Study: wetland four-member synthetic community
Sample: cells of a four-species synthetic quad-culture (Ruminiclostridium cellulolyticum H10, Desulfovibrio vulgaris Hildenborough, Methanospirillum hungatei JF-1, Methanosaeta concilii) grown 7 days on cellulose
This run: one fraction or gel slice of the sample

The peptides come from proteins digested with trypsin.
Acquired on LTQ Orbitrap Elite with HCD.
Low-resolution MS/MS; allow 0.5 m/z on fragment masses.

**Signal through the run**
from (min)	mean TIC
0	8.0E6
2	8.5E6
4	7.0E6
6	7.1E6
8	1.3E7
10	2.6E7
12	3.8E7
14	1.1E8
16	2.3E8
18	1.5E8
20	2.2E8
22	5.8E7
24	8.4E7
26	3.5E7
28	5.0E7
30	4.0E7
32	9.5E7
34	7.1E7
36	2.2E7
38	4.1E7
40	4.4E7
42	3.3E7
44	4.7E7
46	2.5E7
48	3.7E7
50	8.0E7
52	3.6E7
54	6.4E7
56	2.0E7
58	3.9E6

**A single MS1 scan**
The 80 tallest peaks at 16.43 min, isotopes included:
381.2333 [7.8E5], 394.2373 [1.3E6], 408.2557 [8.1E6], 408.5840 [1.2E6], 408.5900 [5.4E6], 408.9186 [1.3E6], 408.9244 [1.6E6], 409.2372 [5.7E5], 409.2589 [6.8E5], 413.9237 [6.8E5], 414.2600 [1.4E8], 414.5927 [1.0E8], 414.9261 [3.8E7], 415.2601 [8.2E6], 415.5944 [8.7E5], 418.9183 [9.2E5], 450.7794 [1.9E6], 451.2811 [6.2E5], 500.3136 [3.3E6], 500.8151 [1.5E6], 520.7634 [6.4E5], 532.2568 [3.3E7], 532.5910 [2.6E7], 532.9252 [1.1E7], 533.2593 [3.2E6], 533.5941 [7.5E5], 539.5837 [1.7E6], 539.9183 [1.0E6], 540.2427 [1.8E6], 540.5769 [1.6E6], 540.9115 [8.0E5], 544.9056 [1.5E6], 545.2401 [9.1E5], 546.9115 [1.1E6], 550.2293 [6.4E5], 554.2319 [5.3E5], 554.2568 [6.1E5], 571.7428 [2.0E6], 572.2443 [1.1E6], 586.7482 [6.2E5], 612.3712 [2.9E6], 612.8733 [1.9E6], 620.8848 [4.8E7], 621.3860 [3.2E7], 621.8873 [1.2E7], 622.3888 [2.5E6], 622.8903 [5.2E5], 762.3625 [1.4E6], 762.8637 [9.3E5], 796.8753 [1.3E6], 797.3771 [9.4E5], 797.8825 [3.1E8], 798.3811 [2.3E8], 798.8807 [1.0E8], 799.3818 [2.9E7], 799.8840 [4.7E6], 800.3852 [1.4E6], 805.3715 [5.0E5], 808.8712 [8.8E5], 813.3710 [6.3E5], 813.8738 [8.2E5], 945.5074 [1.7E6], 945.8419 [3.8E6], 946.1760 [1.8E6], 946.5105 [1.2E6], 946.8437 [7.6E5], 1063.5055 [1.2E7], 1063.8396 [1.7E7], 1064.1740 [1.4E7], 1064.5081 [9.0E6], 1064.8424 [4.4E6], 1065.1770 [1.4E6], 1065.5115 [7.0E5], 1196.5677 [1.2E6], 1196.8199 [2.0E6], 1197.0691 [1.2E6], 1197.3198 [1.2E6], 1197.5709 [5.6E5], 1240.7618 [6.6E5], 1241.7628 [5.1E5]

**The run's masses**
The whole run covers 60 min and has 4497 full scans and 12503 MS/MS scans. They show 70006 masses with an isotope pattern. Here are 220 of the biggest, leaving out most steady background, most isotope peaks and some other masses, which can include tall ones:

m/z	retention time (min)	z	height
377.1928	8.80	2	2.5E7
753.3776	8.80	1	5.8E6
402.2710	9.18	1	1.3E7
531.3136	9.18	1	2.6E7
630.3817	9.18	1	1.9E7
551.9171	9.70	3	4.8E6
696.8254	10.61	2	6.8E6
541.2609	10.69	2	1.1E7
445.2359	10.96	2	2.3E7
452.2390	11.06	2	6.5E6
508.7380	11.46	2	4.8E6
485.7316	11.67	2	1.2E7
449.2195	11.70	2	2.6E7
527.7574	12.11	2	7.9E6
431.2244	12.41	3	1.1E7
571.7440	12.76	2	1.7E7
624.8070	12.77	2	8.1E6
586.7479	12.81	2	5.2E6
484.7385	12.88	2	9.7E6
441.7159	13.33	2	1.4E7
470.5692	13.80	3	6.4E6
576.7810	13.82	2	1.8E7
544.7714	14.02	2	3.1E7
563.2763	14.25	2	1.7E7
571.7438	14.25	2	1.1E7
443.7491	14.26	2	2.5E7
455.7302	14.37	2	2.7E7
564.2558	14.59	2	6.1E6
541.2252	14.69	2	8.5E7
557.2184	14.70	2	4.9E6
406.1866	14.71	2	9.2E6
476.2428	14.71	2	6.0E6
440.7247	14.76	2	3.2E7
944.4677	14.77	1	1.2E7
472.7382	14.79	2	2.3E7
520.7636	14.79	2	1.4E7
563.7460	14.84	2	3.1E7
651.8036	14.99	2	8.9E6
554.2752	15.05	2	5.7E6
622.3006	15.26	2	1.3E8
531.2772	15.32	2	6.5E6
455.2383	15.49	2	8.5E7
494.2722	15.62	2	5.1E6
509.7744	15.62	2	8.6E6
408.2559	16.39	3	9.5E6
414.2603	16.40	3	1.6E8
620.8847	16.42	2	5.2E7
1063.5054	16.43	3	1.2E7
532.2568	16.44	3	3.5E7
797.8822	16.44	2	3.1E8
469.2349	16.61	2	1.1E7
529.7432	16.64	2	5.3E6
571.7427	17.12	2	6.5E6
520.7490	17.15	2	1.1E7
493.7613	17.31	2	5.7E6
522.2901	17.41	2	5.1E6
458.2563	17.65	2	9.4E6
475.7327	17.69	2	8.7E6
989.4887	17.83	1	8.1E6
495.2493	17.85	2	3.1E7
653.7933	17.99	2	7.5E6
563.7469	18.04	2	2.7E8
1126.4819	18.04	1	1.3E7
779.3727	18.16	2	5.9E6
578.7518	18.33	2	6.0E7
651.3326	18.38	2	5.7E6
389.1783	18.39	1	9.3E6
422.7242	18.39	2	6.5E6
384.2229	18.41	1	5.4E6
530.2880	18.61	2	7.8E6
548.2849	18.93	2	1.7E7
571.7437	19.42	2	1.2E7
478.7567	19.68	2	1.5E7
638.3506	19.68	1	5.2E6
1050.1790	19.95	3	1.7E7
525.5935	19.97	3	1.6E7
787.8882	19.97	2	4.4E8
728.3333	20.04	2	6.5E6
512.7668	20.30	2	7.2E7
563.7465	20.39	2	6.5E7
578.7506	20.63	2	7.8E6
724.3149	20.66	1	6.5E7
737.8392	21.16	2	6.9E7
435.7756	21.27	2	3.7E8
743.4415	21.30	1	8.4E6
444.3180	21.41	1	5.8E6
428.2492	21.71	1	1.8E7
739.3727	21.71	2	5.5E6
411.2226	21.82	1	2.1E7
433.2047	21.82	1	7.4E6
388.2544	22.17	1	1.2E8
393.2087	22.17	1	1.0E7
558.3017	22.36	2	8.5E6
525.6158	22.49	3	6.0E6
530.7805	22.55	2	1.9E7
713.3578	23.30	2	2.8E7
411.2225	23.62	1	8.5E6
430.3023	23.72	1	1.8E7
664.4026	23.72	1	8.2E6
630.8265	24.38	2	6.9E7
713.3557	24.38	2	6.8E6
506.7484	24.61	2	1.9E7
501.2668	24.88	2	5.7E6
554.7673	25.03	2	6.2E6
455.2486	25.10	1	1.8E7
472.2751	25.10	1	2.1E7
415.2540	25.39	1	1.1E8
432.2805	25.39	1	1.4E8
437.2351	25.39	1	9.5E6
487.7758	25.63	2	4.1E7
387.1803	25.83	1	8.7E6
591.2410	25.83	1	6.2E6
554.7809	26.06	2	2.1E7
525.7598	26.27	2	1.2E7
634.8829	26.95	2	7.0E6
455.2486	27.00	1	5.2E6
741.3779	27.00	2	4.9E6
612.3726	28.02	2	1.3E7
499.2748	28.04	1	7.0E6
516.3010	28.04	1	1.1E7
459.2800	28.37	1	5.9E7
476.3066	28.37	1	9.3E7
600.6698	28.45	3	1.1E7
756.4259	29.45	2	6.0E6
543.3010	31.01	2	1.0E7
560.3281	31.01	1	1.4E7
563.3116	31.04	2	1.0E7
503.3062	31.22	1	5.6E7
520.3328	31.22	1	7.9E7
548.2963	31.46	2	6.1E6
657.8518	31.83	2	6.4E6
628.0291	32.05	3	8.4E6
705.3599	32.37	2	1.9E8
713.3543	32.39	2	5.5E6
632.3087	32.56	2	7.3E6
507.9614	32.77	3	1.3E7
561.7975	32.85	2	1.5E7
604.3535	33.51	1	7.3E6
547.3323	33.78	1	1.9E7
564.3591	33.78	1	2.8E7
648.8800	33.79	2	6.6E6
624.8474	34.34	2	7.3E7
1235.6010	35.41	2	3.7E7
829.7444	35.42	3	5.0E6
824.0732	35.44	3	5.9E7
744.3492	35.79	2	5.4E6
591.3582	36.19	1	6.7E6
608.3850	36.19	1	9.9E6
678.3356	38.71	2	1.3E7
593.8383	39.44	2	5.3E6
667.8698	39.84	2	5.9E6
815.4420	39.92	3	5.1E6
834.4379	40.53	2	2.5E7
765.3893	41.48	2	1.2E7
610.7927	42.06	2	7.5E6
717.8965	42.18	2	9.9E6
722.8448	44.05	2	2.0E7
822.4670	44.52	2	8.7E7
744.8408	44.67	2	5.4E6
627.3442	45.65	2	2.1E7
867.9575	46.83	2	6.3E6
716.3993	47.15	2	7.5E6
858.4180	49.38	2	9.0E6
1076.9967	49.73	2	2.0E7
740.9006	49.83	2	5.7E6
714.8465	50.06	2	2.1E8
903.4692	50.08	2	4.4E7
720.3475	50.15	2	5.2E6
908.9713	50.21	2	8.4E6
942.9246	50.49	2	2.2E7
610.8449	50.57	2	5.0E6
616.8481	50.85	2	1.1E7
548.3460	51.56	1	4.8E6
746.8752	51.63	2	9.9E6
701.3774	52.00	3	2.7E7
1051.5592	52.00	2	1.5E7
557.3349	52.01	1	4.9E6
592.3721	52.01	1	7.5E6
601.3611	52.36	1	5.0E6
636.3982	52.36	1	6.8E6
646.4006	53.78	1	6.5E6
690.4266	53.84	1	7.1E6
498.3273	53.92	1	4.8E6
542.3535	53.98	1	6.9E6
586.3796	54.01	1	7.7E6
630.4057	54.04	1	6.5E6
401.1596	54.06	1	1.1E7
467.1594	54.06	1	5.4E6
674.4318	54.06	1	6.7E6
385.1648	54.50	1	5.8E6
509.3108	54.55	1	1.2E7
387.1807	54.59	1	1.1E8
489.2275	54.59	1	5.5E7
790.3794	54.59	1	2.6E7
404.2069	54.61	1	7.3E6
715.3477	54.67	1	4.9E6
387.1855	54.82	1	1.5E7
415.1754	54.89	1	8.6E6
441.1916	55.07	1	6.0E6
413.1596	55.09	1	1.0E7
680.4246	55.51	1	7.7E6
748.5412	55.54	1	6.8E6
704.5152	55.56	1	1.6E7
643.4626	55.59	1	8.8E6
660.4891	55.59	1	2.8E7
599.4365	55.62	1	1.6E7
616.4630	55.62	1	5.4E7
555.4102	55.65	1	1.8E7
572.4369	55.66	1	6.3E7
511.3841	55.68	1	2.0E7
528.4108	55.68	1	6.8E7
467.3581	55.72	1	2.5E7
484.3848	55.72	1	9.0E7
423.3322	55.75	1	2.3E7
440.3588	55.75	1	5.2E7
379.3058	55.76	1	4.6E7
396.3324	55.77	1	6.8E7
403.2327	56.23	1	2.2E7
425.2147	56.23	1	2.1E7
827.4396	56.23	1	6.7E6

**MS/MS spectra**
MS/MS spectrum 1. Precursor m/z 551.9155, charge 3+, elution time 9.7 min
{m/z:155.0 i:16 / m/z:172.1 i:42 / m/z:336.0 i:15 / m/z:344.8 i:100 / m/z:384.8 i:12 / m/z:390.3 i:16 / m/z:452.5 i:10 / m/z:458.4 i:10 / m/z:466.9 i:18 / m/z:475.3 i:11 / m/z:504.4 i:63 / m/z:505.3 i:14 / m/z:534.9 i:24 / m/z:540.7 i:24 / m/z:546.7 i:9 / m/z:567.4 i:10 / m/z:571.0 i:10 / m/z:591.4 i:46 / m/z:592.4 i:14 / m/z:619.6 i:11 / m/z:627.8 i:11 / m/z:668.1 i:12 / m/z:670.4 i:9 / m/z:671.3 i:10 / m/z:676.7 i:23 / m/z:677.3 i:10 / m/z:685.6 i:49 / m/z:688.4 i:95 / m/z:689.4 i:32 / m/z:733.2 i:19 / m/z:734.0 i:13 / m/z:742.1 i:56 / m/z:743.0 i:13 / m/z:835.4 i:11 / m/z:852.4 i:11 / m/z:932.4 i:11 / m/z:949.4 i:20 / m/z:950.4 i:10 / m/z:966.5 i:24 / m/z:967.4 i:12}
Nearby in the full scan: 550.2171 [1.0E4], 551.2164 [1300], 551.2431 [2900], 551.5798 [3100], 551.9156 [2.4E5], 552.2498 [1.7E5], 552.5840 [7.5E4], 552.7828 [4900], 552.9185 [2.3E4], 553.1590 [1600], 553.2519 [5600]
Leading candidate: GNLDNHSNNPSNTNR
Conf.: very high
Also possible: none found
Protein: Peptidase C45 acyl-coenzyme A:6-aminopenicillanic acid acyl-transferase (Ccel_3232, B8I0W6)
Peak labels:
- y3, 390.3
- y4, 504.4
- y5, 591.4
- y6, 688.4
- y6^2, 344.8
- y10^2, 571.0
- y11^2, 627.8
- y12^2, 685.6
- y13^2, 742.1
- b2, 172.1
- b8, 852.4
- b9, 966.5
- y6-H2O, 670.4
- y6-NH3, 671.3
- b2-NH3, 155.0
- b8-NH3, 835.4
- b9-NH3, 949.4
- y4 13C, 505.3
- y5 13C, 592.4
- y6 13C, 689.4
- b9-NH3 13C, 950.4
- b9 13C, 967.4

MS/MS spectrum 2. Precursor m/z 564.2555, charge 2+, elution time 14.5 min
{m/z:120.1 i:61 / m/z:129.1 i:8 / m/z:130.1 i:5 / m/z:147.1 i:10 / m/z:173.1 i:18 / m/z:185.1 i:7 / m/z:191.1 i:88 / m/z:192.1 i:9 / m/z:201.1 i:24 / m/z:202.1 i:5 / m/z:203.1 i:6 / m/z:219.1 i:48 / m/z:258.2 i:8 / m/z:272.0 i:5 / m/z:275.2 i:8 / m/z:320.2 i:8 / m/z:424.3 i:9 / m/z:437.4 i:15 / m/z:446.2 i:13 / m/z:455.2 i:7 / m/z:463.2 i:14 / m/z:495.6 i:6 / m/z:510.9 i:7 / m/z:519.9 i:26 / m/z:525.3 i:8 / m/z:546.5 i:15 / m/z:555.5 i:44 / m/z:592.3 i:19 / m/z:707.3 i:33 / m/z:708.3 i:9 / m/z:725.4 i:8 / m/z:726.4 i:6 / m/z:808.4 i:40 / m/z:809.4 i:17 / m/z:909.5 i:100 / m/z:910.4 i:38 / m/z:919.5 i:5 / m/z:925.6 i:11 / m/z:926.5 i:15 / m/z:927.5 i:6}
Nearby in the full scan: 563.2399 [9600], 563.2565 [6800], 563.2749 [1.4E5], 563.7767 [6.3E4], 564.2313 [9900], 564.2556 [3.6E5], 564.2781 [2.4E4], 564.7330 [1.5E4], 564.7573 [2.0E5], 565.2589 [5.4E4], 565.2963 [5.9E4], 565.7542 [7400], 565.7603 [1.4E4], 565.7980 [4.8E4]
Leading candidate: AFTTDEGMQK
Conf.: very high
Also possible: none found
Protein: ATP-dependent 6-phosphofructokinase (pfkA, B8I6U8)
Peak labels:
- y1, 147.1
- y2, 275.2
- y4, 463.2
- y5, 592.3
- y6, 707.3
- y7, 808.4
- y8, 909.5
- y8^2, 455.2
- b2, 219.1
- b3, 320.2
- y1-H2O, 129.1
- y2-NH3, 258.2
- y9-H2O^2, 519.9
- b2-H2O, 201.1
- a2, 191.1
- y4-NH3 or y8-H2O^2, 446.2
- prec-H2O^2, 555.5
- Imm-F, 120.1
- y6 13C, 708.3
- y7 13C, 809.4
- y8 13C, 910.4

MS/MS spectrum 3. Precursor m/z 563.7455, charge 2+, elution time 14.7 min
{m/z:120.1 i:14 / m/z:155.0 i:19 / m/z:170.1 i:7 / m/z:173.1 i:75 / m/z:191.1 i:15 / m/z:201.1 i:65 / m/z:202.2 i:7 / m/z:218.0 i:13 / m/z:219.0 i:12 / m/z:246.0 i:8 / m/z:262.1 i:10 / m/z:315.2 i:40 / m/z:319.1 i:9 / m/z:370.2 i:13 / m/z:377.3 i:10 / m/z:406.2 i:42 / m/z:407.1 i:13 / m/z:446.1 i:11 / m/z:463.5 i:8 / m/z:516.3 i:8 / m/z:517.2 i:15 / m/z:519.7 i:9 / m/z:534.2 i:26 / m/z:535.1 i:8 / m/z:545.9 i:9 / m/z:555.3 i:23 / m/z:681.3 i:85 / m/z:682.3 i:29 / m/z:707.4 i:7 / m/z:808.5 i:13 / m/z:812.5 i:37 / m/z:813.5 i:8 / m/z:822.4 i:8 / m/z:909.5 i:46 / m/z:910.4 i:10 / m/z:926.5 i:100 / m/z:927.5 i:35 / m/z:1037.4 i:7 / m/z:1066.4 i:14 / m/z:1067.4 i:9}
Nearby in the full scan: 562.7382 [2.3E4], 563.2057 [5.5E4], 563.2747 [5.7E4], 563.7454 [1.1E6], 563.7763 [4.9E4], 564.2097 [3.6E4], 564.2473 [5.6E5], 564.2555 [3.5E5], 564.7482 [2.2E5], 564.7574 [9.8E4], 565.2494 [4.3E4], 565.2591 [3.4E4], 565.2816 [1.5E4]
Leading candidate: AENMFQSGDK
Conf.: very high
Also possible: none found
Protein: Large ribosomal subunit protein uL3 (rplC, B8I7X9)
Peak labels:
- y2, 262.1
- y3, 319.1
- y4, 406.2
- y5, 534.2
- y6, 681.3
- y7, 812.5
- y8, 926.5
- b2, 201.1
- b3, 315.2
- b4, 446.1
- y5-H2O, 516.3
- y5-NH3, 517.2
- y9-H2O, 1037.4
- a2, 173.1
- Imm-F, 120.1
- y4 13C, 407.1
- y5 13C, 535.1
- y6 13C, 682.3
- y7 13C, 813.5
- y8 13C, 927.5

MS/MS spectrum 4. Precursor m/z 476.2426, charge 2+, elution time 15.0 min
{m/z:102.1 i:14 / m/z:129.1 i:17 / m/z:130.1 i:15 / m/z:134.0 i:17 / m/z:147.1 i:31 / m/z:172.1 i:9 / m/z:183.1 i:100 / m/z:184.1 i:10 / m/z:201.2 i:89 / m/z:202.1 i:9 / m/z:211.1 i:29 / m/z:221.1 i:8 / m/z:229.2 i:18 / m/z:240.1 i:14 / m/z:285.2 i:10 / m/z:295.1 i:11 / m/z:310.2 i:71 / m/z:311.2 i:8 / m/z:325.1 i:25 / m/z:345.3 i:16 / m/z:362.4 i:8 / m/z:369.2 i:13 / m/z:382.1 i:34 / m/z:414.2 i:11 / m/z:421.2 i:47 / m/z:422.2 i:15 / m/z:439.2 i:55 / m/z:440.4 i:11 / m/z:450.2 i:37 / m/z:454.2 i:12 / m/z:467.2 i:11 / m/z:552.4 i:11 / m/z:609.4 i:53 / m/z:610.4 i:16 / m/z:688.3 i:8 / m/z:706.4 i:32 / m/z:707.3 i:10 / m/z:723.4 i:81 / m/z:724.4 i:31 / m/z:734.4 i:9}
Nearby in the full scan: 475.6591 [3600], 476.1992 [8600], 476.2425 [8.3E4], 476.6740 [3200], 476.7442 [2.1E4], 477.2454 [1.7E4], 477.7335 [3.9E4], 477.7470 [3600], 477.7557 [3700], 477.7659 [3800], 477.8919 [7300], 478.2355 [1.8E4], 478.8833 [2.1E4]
Leading candidate: EVNGIEYK
Conf.: very high
Also possible: none found
Protein: Propeptide PepSY amd peptidase M4 (Ccel_1339, B8I195)
Peak labels:
- y1, 147.1
- y2, 310.2
- y3, 439.2
- y4, 552.4
- y5, 609.4
- y6, 723.4
- y6^2, 362.4
- b2, 229.2
- y1-H2O, 129.1
- y3-H2O, 421.2
- b2-H2O, 211.1
- b3-H2O, 325.1
- a1, 102.1
- a2, 201.2
- prec-H2O^2, 467.2
- y3 13C, 440.4
- y5 13C, 610.4
- y6 13C, 724.4

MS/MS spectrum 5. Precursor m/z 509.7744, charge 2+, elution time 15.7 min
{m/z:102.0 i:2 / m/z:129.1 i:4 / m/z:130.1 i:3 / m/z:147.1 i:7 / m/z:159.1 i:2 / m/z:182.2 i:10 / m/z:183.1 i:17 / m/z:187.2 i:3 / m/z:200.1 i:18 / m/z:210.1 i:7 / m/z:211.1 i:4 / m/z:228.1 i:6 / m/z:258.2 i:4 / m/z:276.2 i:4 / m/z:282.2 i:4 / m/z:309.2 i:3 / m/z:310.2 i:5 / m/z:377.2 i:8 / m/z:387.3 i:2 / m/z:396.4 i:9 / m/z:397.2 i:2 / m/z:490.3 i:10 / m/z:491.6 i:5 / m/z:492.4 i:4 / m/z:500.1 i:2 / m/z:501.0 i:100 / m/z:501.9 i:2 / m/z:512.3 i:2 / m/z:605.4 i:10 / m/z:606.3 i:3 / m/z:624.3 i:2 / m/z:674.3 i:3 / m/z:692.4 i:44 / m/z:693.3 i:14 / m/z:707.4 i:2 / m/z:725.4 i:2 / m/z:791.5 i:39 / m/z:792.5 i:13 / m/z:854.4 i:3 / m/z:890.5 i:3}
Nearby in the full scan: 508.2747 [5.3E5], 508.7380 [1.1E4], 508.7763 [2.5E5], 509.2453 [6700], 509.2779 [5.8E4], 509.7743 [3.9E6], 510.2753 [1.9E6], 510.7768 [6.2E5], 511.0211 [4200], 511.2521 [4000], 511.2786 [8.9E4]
Leading candidate: QVVSDLTEK
Conf.: very high
Also possible: none found
Protein: Large ribosomal subunit protein uL10 (rplJ, B8I5N0)
Peak labels:
- y1, 147.1
- y2, 276.2
- y3, 377.2
- y4, 490.3
- y5, 605.4
- y6, 692.4
- y7, 791.5
- y8, 890.5
- b2, 228.1
- y1-H2O, 129.1
- y2-H2O, 258.2
- y6-H2O, 674.3
- b2-H2O, 210.1
- b3-H2O, 309.2
- b3-NH3, 310.2
- b5-NH3, 512.3
- b6-H2O, 624.3
- b7-H2O, 725.4
- b8-H2O, 854.4
- a2, 200.1
- y7^2 or b4-H2O, 396.4
- prec-H2O^2, 501.0
- y5 13C, 606.3
- y6 13C, 693.3
- y7 13C, 792.5

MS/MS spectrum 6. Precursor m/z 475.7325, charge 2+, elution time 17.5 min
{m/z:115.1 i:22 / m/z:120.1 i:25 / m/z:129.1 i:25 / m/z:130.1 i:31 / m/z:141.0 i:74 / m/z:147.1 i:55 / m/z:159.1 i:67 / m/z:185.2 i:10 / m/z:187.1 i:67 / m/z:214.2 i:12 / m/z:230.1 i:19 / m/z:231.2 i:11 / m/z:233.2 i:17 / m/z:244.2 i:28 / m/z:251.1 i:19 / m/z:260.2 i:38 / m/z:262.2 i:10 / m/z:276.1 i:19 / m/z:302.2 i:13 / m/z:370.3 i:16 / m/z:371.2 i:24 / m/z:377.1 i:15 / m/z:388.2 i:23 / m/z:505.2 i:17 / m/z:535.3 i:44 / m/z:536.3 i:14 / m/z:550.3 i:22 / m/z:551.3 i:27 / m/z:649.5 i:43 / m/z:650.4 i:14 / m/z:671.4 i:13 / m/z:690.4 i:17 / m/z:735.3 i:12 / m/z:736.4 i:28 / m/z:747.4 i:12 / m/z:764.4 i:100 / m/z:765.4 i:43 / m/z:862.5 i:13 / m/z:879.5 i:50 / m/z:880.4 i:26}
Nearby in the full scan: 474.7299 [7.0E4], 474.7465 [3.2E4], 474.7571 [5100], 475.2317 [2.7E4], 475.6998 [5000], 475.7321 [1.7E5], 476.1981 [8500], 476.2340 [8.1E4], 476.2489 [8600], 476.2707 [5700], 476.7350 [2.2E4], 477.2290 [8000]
Leading candidate: ADDNFQIK
Conf.: very high
Also possible: none found
Protein: Extracellular solute-binding protein family 1 (Ccel_0145, B8I4H9)
Peak labels:
- y1, 147.1
- y2, 260.2
- y3, 388.2
- y4, 535.3
- y5, 649.5
- y6, 764.4
- y7, 879.5
- b2, 187.1
- b3, 302.2
- y1-H2O, 129.1
- y1-NH3, 130.1
- y3-H2O, 370.3
- y3-NH3, 371.2
- y6-NH3, 747.4
- y7-NH3, 862.5
- a2, 159.1
- Imm-F, 120.1
- y4 13C, 536.3
- y5 13C, 650.4
- y6 13C, 765.4
- y7 13C, 880.4

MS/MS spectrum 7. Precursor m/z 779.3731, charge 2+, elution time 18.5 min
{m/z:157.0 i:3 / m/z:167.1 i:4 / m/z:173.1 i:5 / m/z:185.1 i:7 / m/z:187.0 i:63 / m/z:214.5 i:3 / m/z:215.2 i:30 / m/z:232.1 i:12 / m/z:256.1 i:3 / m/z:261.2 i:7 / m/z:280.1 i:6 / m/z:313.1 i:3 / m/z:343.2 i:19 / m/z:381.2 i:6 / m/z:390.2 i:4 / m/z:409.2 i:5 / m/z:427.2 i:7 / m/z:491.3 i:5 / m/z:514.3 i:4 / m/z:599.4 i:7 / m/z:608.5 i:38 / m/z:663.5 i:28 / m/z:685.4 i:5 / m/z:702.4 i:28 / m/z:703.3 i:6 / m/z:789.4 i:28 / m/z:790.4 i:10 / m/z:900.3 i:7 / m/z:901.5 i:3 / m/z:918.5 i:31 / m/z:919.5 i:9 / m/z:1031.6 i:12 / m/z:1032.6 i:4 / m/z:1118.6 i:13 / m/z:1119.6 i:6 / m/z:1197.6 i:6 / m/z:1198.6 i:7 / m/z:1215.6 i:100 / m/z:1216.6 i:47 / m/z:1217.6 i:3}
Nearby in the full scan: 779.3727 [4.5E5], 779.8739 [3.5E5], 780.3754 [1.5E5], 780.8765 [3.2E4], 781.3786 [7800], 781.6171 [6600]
Leading candidate: DVQPSIESPNTENK
Conf.: very high
Also possible: none found
Protein: Transcription termination factor Rho (rho, B8I1N0)
Peak labels:
- y2, 261.2
- y3, 390.2
- y4, 491.3
- y6, 702.4
- y7, 789.4
- y8, 918.5
- y9, 1031.6
- y10, 1118.6
- y11, 1215.6
- y11^2, 608.5
- b2, 215.2
- b3, 343.2
- y6-NH3, 685.4
- y11-H2O, 1197.6
- y11-NH3, 1198.6
- y11-H2O^2, 599.4
- y12-H2O^2, 663.5
- a2, 187.0
- y6 13C, 703.3
- y7 13C, 790.4
- y8 13C, 919.5
- y9 13C, 1032.6
- y10 13C, 1119.6
- y11 13C, 1216.6

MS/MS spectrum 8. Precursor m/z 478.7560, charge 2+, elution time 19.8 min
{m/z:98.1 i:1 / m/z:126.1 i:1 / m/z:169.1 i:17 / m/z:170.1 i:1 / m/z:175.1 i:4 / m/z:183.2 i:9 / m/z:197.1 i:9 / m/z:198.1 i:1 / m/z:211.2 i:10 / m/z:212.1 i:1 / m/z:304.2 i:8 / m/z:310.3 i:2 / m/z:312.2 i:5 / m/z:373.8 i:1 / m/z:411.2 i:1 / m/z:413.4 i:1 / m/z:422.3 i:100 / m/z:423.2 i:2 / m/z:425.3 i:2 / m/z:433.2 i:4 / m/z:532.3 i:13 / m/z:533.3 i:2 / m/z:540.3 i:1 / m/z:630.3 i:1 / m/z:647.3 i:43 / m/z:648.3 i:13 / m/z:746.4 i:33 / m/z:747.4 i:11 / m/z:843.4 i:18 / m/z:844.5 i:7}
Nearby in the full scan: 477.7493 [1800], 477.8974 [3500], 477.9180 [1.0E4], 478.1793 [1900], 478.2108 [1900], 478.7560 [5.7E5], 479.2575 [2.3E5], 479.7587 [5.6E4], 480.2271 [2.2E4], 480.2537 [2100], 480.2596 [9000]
Leading candidate: LPVDVEER
Conf.: very high
Also possible: none found
Protein: Uracil phosphoribosyltransferase (upp, B8I567)
Peak labels:
- y1, 175.1
- y2, 304.2
- y3, 433.2
- y4, 532.3
- y5, 647.3
- y6, 746.4
- y7, 843.4
- y7^2, 422.3
- b2, 211.2
- b4, 425.3
- a2, 183.2
- y4 13C, 533.3
- y5 13C, 648.3
- y6 13C, 747.4
- y7 13C, 844.5

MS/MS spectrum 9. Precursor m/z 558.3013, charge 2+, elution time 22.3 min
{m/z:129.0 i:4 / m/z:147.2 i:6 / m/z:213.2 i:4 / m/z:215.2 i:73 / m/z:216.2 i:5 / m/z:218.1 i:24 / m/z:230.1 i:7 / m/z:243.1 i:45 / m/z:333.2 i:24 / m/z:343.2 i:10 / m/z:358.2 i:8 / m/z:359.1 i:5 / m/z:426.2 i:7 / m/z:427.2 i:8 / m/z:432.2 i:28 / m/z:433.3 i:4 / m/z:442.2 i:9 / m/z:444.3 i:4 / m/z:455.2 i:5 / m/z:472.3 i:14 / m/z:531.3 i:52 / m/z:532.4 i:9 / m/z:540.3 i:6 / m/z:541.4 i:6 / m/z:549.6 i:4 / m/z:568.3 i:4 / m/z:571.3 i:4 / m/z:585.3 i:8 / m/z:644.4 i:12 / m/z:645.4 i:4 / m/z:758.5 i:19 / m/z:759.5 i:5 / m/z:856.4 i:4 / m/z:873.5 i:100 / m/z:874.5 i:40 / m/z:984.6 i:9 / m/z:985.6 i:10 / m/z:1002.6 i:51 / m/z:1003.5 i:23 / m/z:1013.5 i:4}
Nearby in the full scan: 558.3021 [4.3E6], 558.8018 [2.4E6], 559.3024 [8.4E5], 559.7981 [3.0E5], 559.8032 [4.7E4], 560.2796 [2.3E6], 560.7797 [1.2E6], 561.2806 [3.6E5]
Leading candidate: IEDNIVVDAK
Conf.: very high
Also possible: none found
Protein: FeS cluster assembly scaffold protein NifU (Ccel_1931, B8I3D6)
Peak labels:
- y1, 147.2
- y2, 218.1
- y3, 333.2
- y4, 432.2
- y5, 531.3
- y6, 644.4
- y7, 758.5
- y8, 873.5
- y9, 1002.6
- b2, 243.1
- b3, 358.2
- b4, 472.3
- b5, 585.3
- y8-NH3, 856.4
- y9-H2O, 984.6
- y9-NH3, 985.6
- b4-NH3, 455.2
- b5-NH3, 568.3
- a2, 215.2
- a4, 444.3
- y4 13C, 433.3
- y5 13C, 532.4
- y6 13C, 645.4
- y7 13C, 759.5
- y8 13C, 874.5
- y9 13C, 1003.5

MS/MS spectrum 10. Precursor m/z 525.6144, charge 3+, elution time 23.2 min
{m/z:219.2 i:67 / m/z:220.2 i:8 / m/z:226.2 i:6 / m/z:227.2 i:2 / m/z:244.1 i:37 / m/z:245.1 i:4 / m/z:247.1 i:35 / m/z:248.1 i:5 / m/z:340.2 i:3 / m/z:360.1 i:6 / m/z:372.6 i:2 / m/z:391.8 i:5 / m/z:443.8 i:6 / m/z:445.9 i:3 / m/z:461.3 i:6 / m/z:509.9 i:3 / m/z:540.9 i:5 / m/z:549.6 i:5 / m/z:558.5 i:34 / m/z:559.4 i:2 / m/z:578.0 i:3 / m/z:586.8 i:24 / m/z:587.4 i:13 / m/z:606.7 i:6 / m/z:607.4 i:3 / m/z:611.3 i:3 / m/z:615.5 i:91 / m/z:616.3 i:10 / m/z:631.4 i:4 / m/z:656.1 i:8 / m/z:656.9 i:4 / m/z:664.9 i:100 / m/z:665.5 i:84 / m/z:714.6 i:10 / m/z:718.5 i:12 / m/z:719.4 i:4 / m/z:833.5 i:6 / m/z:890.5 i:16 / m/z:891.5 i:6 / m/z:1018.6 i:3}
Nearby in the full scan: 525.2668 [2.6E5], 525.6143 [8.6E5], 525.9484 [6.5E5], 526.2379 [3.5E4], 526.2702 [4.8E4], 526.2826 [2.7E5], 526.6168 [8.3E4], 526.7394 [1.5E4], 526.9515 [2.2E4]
Leading candidate: FVVGGPQGDSGLTGRK
Conf.: very high
Also possible: none found
Protein: S-adenosylmethionine synthase (metK, B8I4C1)
Peak labels:
- y4, 461.3
- y6, 631.4
- y7, 718.5
- y8, 833.5
- y9, 890.5
- y9^2, 445.9
- y10, 1018.6
- y10^2, 509.9
- y11^2, 558.5
- y12^2, 586.8
- y13^2, 615.5
- y14^2, 664.9
- y15^2, 714.6
- b2, 247.1
- a2, 219.2
- y7 13C, 719.4
- y9 13C, 891.5

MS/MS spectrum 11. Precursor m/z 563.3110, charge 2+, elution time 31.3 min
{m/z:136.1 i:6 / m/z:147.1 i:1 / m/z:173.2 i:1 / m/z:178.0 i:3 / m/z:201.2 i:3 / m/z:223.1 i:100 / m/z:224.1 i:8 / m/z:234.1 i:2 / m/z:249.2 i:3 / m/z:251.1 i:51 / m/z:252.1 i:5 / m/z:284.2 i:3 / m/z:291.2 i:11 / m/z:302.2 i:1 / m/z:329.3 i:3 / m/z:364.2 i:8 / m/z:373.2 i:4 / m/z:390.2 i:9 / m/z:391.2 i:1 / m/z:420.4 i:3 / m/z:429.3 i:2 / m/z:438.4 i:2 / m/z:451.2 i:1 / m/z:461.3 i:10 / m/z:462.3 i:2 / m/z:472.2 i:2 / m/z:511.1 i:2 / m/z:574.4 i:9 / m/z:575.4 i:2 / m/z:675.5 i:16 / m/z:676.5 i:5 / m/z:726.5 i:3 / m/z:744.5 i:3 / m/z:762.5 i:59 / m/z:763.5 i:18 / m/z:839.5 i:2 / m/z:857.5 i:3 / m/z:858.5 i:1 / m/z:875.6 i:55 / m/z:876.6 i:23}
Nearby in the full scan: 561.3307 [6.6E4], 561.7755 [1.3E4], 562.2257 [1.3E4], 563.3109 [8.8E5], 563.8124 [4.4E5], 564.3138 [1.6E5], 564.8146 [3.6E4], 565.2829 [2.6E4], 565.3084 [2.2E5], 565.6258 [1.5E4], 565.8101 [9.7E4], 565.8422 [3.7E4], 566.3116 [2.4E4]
Leading candidate: SYLSTLAVGSK
Conf.: very high
Also possible: none found
Protein: Cellulosome anchoring protein cohesin region (Ccel_0728, B8I7V0)
Peak labels:
- y1, 147.1
- y3, 291.2
- y4, 390.2
- y5, 461.3
- y6, 574.4
- y7, 675.5
- y8, 762.5
- y9, 875.6
- b2, 251.1
- b3, 364.2
- b4, 451.2
- y4-NH3, 373.2
- y7-H2O^2, 329.3
- y8-H2O, 744.5
- y9-H2O, 857.5
- a2, 223.1
- Imm-Y, 136.1
- y4 13C, 391.2
- y5 13C, 462.3
- y6 13C, 575.4
- y7 13C, 676.5
- y8 13C, 763.5
- y9 13C, 876.6

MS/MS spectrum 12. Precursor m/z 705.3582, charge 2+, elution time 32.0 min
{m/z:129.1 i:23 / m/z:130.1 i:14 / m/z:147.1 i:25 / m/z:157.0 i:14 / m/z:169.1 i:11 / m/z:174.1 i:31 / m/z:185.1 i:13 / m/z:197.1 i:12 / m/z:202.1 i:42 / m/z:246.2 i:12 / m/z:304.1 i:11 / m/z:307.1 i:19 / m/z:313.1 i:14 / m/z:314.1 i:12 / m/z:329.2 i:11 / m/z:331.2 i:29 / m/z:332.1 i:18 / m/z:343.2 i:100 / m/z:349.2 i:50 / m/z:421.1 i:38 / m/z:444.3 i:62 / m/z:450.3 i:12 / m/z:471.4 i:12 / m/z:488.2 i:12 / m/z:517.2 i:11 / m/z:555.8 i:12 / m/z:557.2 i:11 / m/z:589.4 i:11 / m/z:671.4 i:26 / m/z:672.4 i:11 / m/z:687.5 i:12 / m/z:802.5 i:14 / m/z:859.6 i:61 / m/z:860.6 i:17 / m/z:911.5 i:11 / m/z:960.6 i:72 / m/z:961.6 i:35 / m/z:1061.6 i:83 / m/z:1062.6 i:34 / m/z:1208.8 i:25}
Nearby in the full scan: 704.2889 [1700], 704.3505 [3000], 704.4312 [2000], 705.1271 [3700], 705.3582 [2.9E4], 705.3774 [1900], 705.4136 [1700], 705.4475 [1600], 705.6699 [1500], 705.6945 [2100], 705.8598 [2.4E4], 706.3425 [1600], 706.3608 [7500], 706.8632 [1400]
Leading candidate: NSFTTGMNITPVK
Conf.: very high
Also possible: none found
Protein: Extracellular solute-binding protein family 1 (Ccel_2112, B8I424)
Peak labels:
- y1, 147.1
- y2, 246.2
- y3, 343.2
- y4, 444.3
- y6, 671.4
- y7, 802.5
- y8, 859.6
- y9, 960.6
- y10, 1061.6
- y11, 1208.8
- b2, 202.1
- b3, 349.2
- b4, 450.3
- y1-H2O, 129.1
- b2-NH3, 185.1
- b3-H2O, 331.2
- a2, 174.1
- y6 13C, 672.4
- y8 13C, 860.6
- y9 13C, 961.6
- y10 13C, 1062.6

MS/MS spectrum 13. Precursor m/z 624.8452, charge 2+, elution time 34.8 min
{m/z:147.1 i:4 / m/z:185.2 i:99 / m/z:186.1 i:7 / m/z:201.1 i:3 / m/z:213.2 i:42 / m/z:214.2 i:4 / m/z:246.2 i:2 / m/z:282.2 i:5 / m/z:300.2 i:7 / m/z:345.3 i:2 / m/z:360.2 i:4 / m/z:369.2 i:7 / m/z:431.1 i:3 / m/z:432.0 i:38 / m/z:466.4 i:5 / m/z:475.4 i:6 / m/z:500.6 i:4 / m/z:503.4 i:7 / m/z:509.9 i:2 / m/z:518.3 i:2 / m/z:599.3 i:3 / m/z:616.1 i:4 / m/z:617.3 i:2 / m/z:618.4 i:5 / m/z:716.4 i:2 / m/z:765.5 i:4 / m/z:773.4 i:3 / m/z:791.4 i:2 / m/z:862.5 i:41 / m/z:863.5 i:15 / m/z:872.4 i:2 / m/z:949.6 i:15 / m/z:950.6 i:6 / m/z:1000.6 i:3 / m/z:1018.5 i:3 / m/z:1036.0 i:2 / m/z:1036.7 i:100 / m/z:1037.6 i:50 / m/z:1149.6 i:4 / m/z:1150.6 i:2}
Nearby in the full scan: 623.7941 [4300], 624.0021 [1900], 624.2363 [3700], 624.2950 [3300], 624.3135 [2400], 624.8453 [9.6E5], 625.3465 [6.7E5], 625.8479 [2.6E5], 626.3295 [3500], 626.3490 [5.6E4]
Leading candidate: VISSPFDASVVK
Conf.: very high
Also possible: none found
Protein: Glucanase (Ccel_0732, B8I7V4)
Peak labels:
- y1, 147.1
- y2, 246.2
- y3, 345.3
- y5, 503.4
- y6, 618.4
- y7, 765.5
- y8, 862.5
- y8^2, 432.0
- y9, 949.6
- y9^2, 475.4
- y10, 1036.7
- y11, 1149.6
- b2, 213.2
- b3, 300.2
- y10-H2O, 1018.5
- b3-H2O, 282.2
- b4-H2O, 369.2
- a2, 185.2
- y8 13C, 863.5
- y9 13C, 950.6
- y10 13C, 1037.6
- y11 13C, 1150.6

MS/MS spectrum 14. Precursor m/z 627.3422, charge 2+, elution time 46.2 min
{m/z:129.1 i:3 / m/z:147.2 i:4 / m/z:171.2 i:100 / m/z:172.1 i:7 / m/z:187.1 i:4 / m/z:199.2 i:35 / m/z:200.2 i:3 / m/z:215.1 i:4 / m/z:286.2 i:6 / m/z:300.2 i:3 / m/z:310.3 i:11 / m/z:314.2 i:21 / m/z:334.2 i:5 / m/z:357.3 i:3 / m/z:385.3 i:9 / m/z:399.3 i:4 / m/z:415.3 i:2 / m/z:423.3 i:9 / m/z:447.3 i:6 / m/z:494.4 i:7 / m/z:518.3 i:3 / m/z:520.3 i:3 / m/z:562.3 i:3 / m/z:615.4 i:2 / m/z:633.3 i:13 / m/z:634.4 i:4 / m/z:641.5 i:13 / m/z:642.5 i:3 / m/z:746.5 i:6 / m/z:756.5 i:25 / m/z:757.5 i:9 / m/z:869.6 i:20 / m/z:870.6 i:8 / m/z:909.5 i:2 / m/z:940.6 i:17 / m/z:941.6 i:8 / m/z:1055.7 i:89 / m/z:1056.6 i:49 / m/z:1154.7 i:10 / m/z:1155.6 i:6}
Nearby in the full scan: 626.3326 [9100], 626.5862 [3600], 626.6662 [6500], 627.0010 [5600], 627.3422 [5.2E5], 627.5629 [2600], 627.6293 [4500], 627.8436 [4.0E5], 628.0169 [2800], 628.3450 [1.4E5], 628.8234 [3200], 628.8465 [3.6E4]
Leading candidate: VVDAIDFALYK
Conf.: very high
Also possible: none found
Protein: cellulase (Ccel_0649, B8I7A6)
Peak labels:
- y1, 147.2
- y2, 310.3
- y3, 423.3
- y4, 494.4
- y5, 641.5
- y6, 756.5
- y7, 869.6
- y8, 940.6
- y9, 1055.7
- y10, 1154.7
- b2, 199.2
- b3, 314.2
- b4, 385.3
- y1-H2O, 129.1
- a2, 171.2
- a3, 286.2
- a4, 357.3
- y5 13C, 642.5
- y6 13C, 757.5
- y7 13C, 870.6
- y8 13C, 941.6
- y9 13C, 1056.6
- y10 13C, 1155.6

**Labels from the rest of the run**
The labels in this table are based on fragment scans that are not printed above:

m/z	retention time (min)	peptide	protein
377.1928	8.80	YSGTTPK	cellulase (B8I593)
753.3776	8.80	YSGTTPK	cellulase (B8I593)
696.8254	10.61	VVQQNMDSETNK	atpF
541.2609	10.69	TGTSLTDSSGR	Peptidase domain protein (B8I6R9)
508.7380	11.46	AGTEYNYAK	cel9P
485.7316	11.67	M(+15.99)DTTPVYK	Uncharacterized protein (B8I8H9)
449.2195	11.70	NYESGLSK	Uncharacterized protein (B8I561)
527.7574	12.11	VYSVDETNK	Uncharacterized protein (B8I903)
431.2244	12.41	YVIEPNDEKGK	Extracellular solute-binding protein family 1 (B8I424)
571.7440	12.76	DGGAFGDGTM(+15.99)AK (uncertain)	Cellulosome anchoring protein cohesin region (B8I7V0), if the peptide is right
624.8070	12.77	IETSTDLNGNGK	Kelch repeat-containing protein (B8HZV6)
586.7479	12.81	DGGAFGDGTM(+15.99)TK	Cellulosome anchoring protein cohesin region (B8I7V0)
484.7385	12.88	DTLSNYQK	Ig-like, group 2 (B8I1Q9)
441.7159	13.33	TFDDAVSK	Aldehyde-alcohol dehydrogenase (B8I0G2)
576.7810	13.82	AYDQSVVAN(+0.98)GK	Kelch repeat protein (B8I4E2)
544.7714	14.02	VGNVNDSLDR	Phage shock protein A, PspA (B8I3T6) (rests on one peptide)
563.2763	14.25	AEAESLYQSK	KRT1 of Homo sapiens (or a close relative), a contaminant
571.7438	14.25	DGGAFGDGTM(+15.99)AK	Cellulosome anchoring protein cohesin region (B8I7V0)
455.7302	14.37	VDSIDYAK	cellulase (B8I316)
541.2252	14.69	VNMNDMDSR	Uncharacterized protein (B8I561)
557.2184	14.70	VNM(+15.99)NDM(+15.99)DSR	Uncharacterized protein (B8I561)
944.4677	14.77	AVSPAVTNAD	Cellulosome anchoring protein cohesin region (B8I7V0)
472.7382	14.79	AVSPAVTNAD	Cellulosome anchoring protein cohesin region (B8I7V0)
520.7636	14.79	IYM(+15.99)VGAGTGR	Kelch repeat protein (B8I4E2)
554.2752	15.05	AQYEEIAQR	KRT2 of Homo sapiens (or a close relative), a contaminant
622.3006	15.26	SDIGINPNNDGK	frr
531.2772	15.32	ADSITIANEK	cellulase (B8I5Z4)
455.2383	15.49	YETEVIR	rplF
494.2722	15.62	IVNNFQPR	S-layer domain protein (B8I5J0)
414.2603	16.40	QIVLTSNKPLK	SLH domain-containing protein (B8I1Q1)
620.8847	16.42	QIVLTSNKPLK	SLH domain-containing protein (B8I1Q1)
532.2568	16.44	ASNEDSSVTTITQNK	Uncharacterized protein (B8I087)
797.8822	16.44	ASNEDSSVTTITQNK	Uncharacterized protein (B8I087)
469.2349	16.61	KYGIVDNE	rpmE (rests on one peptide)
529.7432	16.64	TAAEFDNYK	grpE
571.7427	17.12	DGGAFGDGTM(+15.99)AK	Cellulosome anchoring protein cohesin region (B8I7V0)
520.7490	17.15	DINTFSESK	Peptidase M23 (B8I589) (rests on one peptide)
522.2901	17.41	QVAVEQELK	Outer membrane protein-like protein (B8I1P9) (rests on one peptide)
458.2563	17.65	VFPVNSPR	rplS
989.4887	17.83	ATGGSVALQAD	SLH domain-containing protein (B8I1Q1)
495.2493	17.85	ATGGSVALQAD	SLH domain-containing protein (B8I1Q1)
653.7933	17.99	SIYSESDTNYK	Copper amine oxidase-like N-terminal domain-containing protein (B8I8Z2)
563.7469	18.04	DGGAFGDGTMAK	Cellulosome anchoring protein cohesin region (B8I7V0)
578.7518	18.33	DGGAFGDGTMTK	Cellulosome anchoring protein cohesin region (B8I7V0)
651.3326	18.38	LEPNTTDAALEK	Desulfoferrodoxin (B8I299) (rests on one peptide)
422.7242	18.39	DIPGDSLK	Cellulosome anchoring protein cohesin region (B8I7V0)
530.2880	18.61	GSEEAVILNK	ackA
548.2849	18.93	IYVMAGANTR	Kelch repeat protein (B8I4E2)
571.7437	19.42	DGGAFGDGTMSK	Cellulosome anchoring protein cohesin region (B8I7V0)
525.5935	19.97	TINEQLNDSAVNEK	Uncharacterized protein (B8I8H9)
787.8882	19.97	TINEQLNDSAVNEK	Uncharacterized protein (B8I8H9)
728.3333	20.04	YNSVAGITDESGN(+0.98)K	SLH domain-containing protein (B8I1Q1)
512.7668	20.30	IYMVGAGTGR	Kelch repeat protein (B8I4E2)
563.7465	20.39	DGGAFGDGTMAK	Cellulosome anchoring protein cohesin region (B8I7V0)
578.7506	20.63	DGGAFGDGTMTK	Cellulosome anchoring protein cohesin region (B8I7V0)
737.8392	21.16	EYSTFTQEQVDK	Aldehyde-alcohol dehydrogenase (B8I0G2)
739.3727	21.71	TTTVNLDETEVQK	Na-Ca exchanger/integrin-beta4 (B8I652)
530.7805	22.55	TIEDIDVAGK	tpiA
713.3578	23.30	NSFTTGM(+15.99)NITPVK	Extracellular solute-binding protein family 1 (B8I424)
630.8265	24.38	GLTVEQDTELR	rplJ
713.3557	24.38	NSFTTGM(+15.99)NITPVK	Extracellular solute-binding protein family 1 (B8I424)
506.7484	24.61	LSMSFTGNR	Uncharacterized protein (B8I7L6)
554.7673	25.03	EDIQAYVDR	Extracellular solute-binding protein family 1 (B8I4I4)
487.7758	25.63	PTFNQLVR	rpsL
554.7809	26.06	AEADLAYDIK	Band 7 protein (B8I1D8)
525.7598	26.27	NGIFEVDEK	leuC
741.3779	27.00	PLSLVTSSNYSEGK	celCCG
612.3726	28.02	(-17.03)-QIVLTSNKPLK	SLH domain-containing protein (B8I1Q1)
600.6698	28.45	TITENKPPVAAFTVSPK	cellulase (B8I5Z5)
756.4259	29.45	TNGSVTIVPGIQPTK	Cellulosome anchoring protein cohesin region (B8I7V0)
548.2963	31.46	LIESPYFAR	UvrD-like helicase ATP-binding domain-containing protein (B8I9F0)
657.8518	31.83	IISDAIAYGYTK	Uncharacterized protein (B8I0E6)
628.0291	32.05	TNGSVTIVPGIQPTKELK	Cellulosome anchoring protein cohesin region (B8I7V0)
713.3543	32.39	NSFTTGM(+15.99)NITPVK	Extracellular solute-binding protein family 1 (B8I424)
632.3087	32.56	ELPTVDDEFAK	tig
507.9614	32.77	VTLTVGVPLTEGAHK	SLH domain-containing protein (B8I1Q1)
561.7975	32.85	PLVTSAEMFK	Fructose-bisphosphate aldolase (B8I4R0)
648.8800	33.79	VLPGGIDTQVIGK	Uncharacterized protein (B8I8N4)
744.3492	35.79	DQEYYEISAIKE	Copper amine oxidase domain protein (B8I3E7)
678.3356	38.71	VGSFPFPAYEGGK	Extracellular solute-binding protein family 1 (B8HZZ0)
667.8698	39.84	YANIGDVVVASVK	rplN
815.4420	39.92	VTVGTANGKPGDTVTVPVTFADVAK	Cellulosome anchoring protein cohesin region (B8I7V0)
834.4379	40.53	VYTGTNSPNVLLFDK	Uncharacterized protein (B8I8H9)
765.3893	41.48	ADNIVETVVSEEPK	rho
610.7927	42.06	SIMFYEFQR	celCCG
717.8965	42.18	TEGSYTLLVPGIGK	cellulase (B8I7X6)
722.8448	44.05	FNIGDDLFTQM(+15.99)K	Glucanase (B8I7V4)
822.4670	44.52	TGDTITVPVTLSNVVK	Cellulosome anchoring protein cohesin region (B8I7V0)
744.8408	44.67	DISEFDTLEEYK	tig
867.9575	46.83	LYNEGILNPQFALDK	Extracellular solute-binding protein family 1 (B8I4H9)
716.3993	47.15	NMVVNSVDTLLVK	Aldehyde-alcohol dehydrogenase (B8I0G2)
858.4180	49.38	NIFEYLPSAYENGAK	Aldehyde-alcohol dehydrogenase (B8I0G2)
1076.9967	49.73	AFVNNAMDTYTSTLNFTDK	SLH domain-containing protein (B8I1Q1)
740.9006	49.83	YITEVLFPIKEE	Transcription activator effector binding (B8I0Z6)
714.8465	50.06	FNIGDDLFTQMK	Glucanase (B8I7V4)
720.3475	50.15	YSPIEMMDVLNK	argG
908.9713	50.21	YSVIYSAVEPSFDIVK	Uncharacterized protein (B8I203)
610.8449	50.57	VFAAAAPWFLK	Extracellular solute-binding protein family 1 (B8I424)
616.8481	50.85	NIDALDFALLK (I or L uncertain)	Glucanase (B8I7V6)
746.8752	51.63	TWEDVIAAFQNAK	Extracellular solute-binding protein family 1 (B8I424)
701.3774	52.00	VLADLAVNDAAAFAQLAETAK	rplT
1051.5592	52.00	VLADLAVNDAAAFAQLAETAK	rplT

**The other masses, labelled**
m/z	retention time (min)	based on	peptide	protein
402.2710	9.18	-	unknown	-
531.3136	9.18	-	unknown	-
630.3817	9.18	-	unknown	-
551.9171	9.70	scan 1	GNLDNHSNNPSNTNR	Peptidase C45 acyl-coenzyme A:6-aminopenicillanic acid acyl-transferase (B8I0W6)
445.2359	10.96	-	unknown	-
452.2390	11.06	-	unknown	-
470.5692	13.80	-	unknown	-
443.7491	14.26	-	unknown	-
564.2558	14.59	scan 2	AFTTDEGMQK	pfkA
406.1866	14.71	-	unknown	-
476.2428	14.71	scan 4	EVNGIEYK	Propeptide PepSY amd peptidase M4 (B8I195)
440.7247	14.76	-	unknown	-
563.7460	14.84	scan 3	AENMFQSGDK	rplC
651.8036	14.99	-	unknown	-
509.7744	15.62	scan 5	QVVSDLTEK	rplJ
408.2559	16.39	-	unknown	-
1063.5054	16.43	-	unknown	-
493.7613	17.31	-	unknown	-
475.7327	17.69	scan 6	ADDNFQIK	Extracellular solute-binding protein family 1 (B8I4H9)
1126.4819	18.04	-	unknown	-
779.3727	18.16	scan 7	DVQPSIESPNTENK	rho
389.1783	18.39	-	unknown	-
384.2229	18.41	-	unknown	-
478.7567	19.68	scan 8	LPVDVEER	upp
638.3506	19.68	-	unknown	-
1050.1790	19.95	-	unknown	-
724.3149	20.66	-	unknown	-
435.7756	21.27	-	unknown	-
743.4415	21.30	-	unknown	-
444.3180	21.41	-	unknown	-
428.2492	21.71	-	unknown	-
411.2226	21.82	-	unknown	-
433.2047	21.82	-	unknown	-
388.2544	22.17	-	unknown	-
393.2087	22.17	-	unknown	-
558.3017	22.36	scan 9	IEDNIVVDAK	FeS cluster assembly scaffold protein NifU (B8I3D6)
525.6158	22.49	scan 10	FVVGGPQGDSGLTGRK	metK
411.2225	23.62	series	probably an ethoxylated polymer, in a series with steps of C2H4O	-
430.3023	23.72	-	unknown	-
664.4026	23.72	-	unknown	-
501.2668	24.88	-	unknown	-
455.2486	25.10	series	probably an ethoxylated polymer, in a series with steps of C2H4O	-
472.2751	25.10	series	probably an ethoxylated polymer, in a series with steps of C2H4O	-
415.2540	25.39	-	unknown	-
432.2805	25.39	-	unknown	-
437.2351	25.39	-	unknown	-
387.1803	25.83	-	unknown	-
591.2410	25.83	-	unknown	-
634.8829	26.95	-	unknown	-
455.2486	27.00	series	probably an ethoxylated polymer, in a series with steps of C2H4O	-
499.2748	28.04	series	probably an ethoxylated polymer, in a series with steps of C2H4O	-
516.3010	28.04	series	probably an ethoxylated polymer, in a series with steps of C2H4O	-
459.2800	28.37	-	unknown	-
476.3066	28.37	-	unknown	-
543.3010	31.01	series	probably an ethoxylated polymer, in a series with steps of C2H4O	-
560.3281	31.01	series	probably an ethoxylated polymer, in a series with steps of C2H4O	-
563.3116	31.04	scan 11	SYLSTLAVGSK	Cellulosome anchoring protein cohesin region (B8I7V0)
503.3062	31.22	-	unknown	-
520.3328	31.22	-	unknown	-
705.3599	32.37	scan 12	NSFTTGMNITPVK	Extracellular solute-binding protein family 1 (B8I424)
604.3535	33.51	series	probably an ethoxylated polymer, in a series with steps of C2H4O	-
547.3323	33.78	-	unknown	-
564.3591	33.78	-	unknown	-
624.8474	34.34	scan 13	VISSPFDASVVK	Glucanase (B8I7V4)
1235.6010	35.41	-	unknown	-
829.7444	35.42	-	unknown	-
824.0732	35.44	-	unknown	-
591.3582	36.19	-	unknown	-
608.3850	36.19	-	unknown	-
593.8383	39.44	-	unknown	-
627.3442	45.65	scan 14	VVDAIDFALYK	cellulase (B8I7A6)
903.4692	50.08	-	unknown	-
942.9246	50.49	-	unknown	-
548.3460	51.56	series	probably an ethoxylated polymer, in a series with steps of C2H4O	-
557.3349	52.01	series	probably an ethoxylated polymer, in a series with steps of C2H4O	-
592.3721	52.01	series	probably an ethoxylated polymer, in a series with steps of C2H4O	-
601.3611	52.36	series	probably an ethoxylated polymer, in a series with steps of C2H4O	-
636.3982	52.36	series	probably an ethoxylated polymer, in a series with steps of C2H4O	-
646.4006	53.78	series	probably an ethoxylated polymer, in a series with steps of C2H4O	-
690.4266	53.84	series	probably an ethoxylated polymer, in a series with steps of C2H4O	-
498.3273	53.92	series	probably an ethoxylated polymer, in a series with steps of C2H4O	-
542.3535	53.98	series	probably an ethoxylated polymer, in a series with steps of C2H4O	-
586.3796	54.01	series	probably an ethoxylated polymer, in a series with steps of C2H4O	-
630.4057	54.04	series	probably an ethoxylated polymer, in a series with steps of C2H4O	-
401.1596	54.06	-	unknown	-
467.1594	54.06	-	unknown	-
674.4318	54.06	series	probably an ethoxylated polymer, in a series with steps of C2H4O	-
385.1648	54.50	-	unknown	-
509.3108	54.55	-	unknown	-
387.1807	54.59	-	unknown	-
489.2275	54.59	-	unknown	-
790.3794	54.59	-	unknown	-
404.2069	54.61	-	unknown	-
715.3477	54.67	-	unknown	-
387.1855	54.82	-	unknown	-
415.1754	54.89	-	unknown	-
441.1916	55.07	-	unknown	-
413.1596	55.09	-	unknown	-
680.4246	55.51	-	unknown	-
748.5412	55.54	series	probably an ethoxylated polymer, in a series with steps of C2H4O	-
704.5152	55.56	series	probably an ethoxylated polymer, in a series with steps of C2H4O	-
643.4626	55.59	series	probably an ethoxylated polymer, in a series with steps of C2H4O	-
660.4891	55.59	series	probably an ethoxylated polymer, in a series with steps of C2H4O	-
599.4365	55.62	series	probably an ethoxylated polymer, in a series with steps of C2H4O	-
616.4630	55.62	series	probably an ethoxylated polymer, in a series with steps of C2H4O	-
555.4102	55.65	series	probably an ethoxylated polymer, in a series with steps of C2H4O	-
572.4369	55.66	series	probably an ethoxylated polymer, in a series with steps of C2H4O	-
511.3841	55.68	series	probably an ethoxylated polymer, in a series with steps of C2H4O	-
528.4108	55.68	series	probably an ethoxylated polymer, in a series with steps of C2H4O	-
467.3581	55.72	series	probably an ethoxylated polymer, in a series with steps of C2H4O	-
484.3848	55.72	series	probably an ethoxylated polymer, in a series with steps of C2H4O	-
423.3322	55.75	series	probably an ethoxylated polymer, in a series with steps of C2H4O	-
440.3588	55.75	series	probably an ethoxylated polymer, in a series with steps of C2H4O	-
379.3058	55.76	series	probably an ethoxylated polymer, in a series with steps of C2H4O	-
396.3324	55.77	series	probably an ethoxylated polymer, in a series with steps of C2H4O	-
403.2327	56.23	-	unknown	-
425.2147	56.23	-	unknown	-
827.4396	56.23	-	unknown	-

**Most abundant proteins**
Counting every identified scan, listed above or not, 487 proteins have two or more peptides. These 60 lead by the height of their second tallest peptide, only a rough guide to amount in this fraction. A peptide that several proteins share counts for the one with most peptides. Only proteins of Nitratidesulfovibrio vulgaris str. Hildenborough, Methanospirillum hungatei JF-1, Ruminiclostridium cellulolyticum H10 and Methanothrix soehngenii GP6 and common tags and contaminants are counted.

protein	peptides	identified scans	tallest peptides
Cellulosome anchoring protein cohesin region (Ccel_0728, B8I7V0)	39	192	2.7E8 8.7E7 6.0E7
Glucanase (Ccel_0732, B8I7V4)	34	125	2.1E8 7.3E7 4.1E6
SLH domain-containing protein (Ccel_3398, B8I1Q1)	89	452	1.6E8 3.1E7 2.0E7
Chaperonin GroEL (groEL, B8I5W0)	19	64	7.1E7 2.6E7 6.7E6
Uncharacterized protein (Ccel_0254, B8I561)	19	56	8.5E7 2.6E7 1.5E6
Uncharacterized protein (Ccel_0835, B8I8H9)	19	65	4.4E8 2.5E7 1.2E7
Kelch repeat protein (Ccel_0108, B8I4E2)	16	96	7.2E7 1.8E7 1.7E7
Aldehyde-alcohol dehydrogenase (Ccel_3198, B8I0G2)	22	140	6.9E7 1.4E7 9.0E6
Extracellular solute-binding protein family 1 (Ccel_2112, B8I424)	43	218	1.9E8 1.1E7 9.9E6
Large ribosomal subunit protein uL10 (rplJ, B8I5N0)	10	23	6.9E7 8.6E6 7.8E5
Extracellular solute-binding protein family 1 (Ccel_0145, B8I4H9)	12	31	8.7E6 6.3E6 4.5E6
Transcription termination factor Rho (rho, B8I1N0)	12	53	1.2E7 5.9E6 1.2E6
Trigger factor (tig, B8I8F4)	6	12	7.3E6 5.4E6 3.7E4
Keratin, type II cytoskeletal 2 epidermal (KRT2, P35908, Homo sapiens), a common contaminant	5	5	5.7E6 5.0E6 8.4E4
Endoglucanase G (celCCG, P37700)	13	63	7.5E6 4.9E6 3.5E6
Extracellular solute-binding protein family 1 (Ccel_1133, B8HZZ0)	12	53	1.3E7 4.4E6 2.5E6
Glucanase (cel9P, Q0PRM9)	5	14	4.8E6 4.2E6 1.9E6
Large ribosomal subunit protein uL5 (rplE, B8I7Z1)	7	106	4.7E6 4.0E6 3.3E6
Peptidase domain protein (Ccel_2583, B8I6R9)	14	35	1.1E7 3.6E6 1.4E6
Transcription activator effector binding (Ccel_3263, B8I0Z6)	12	80	5.7E6 3.5E6 2.2E6
Extracellular solute-binding protein family 1 (Ccel_0150, B8I4I4)	8	23	6.2E6 3.4E6 5.1E5
Elongation factor Tu (tuf, B8I5N8)	22	61	3.3E6 3.3E6 1.6E6
Uncharacterized protein (Ccel_3122, B8I087)	10	36	3.1E8 3.0E6 1.6E6
Large ribosomal subunit protein uL3 (rplC, B8I7X9)	7	22	3.1E7 3.0E6 7.6E5
Fructose-bisphosphate aldolase (Ccel_2222, B8I4R0)	15	53	1.5E7 2.9E6 2.4E6
DNA-directed RNA polymerase subunit beta' (rpoC, B8I5N3)	7	13	3.3E6 2.9E6 4.9E5
3-isopropylmalate dehydratase large subunit (leuC, B8I4G0)	8	52	1.2E7 2.6E6 1.3E6
Efflux transporter, RND family, MFP subunit (Ccel_0468, B8I6F8)	2	20	3.8E6 2.6E6
Endo-1,4-beta-xylanase (Ccel_0750, B8I7X1)	12	96	3.2E6 2.5E6 1.7E6
Endoglucanase F (celCCF, P37698)	25	63	2.8E6 2.5E6 2.4E6
Multifunctional fusion protein (tpiA, B8I4U5)	9	31	1.9E7 2.5E6 6.8E5
Transketolase (Ccel_3415, B8I1R8)	6	15	2.7E6 2.5E6 2.0E6
Iron-containing alcohol dehydrogenase (Ccel_0894, B8I8N3)	7	10	3.0E6 2.5E6 5.9E4
Large ribosomal subunit protein uL6 (rplF, B8I7Z4)	5	15	8.5E7 2.4E6 1.2E6
ATP-dependent Clp protease proteolytic subunit (clpP, B8I8F5)	4	36	2.0E6 2.0E6 3.8E5
Extracellular solute-binding protein family 1 (Ccel_2997, B8I8V9)	15	21	2.1E6 2.0E6 1.0E6
Copper amine oxidase domain protein (Ccel_1942, B8I3E7)	6	20	5.4E6 2.0E6 1.9E5
UvrD-like helicase ATP-binding domain-containing protein (Ccel_1050, B8I9F0)	5	15	6.1E6 2.0E6 4.6E4
Copper amine oxidase-like N-terminal domain-containing protein (Ccel_3032, B8I8Z2)	4	10	7.5E6 2.0E6 8.2E5
Xylulose kinase (xylB, B8I1T4)	3	7	2.5E6 2.0E6 2.3E4
Peptidase C45 acyl-coenzyme A:6-aminopenicillanic acid acyl-transferase (Ccel_3232, B8I0W6)	11	21	4.8E6 1.9E6 1.6E5
Large ribosomal subunit protein uL4 (rplD, B8I7Y0)	3	8	2.6E6 1.9E6 4.8E5
Histone family protein DNA-binding protein (Ccel_2424, B8I5L8)	9	23	1.9E6 1.8E6 1.3E6
Copper amine oxidase domain protein (Ccel_1937, B8I3E2)	3	5	2.7E6 1.8E6 7.0E4
Small ribosomal subunit protein uS12 (rpsL, B8I5N5)	5	18	4.1E7 1.7E6 1.7E5
cellulase (Ccel_0429, B8I5Z5)	13	44	1.1E7 1.5E6 1.0E6
Malic protein NAD-binding (Ccel_0138, B8I4H2)	12	18	1.9E6 1.5E6 2.9E5
ATP synthase subunit alpha (atpA, B8I577)	5	14	4.2E6 1.5E6 1.6E5
Methyl-accepting chemotaxis sensory transducer (Ccel_2526, B8I689)	3	8	1.8E6 1.5E6 8.9E4
Large ribosomal subunit protein uL2 (rplB, B8I7Y2)	6	7	1.3E6 1.3E6 6.5E4
NUDIX hydrolase (Ccel_1753, B8I2W1)	3	7	4.0E6 1.3E6 1.6E5
Fibronectin type III domain protein (Ccel_0648, B8I7A5)	5	6	4.2E6 1.3E6 9.3E4
Peptidase M16 domain protein (Ccel_2447, B8I611)	8	13	2.2E6 1.1E6 8.8E5
S-layer domain protein (Ccel_3397, B8I1Q0)	6	12	1.3E6 1.1E6 1.1E5
Propeptide PepSY amd peptidase M4 (Ccel_1339, B8I195)	6	9	6.0E6 1.1E6 1.1E5
Signal peptidase I (Ccel_2462, B8I626)	4	6	2.8E6 1.1E6 5.7E5
Peptidyl-prolyl cis-trans isomerase (Ccel_1402, B8I1F8)	4	74	1.3E6 1.0E6 1.1E5
S-layer domain protein (Ccel_2393, B8I5J0)	5	9	5.1E6 1.0E6 2.4E5
Small ribosomal subunit protein uS3 (rpsC, B8I7Y5)	3	5	1.3E6 1.0E6 2.2E4
peptidylprolyl isomerase (Ccel_3089, B8I055)	14	33	1.7E6 9.4E5 5.9E5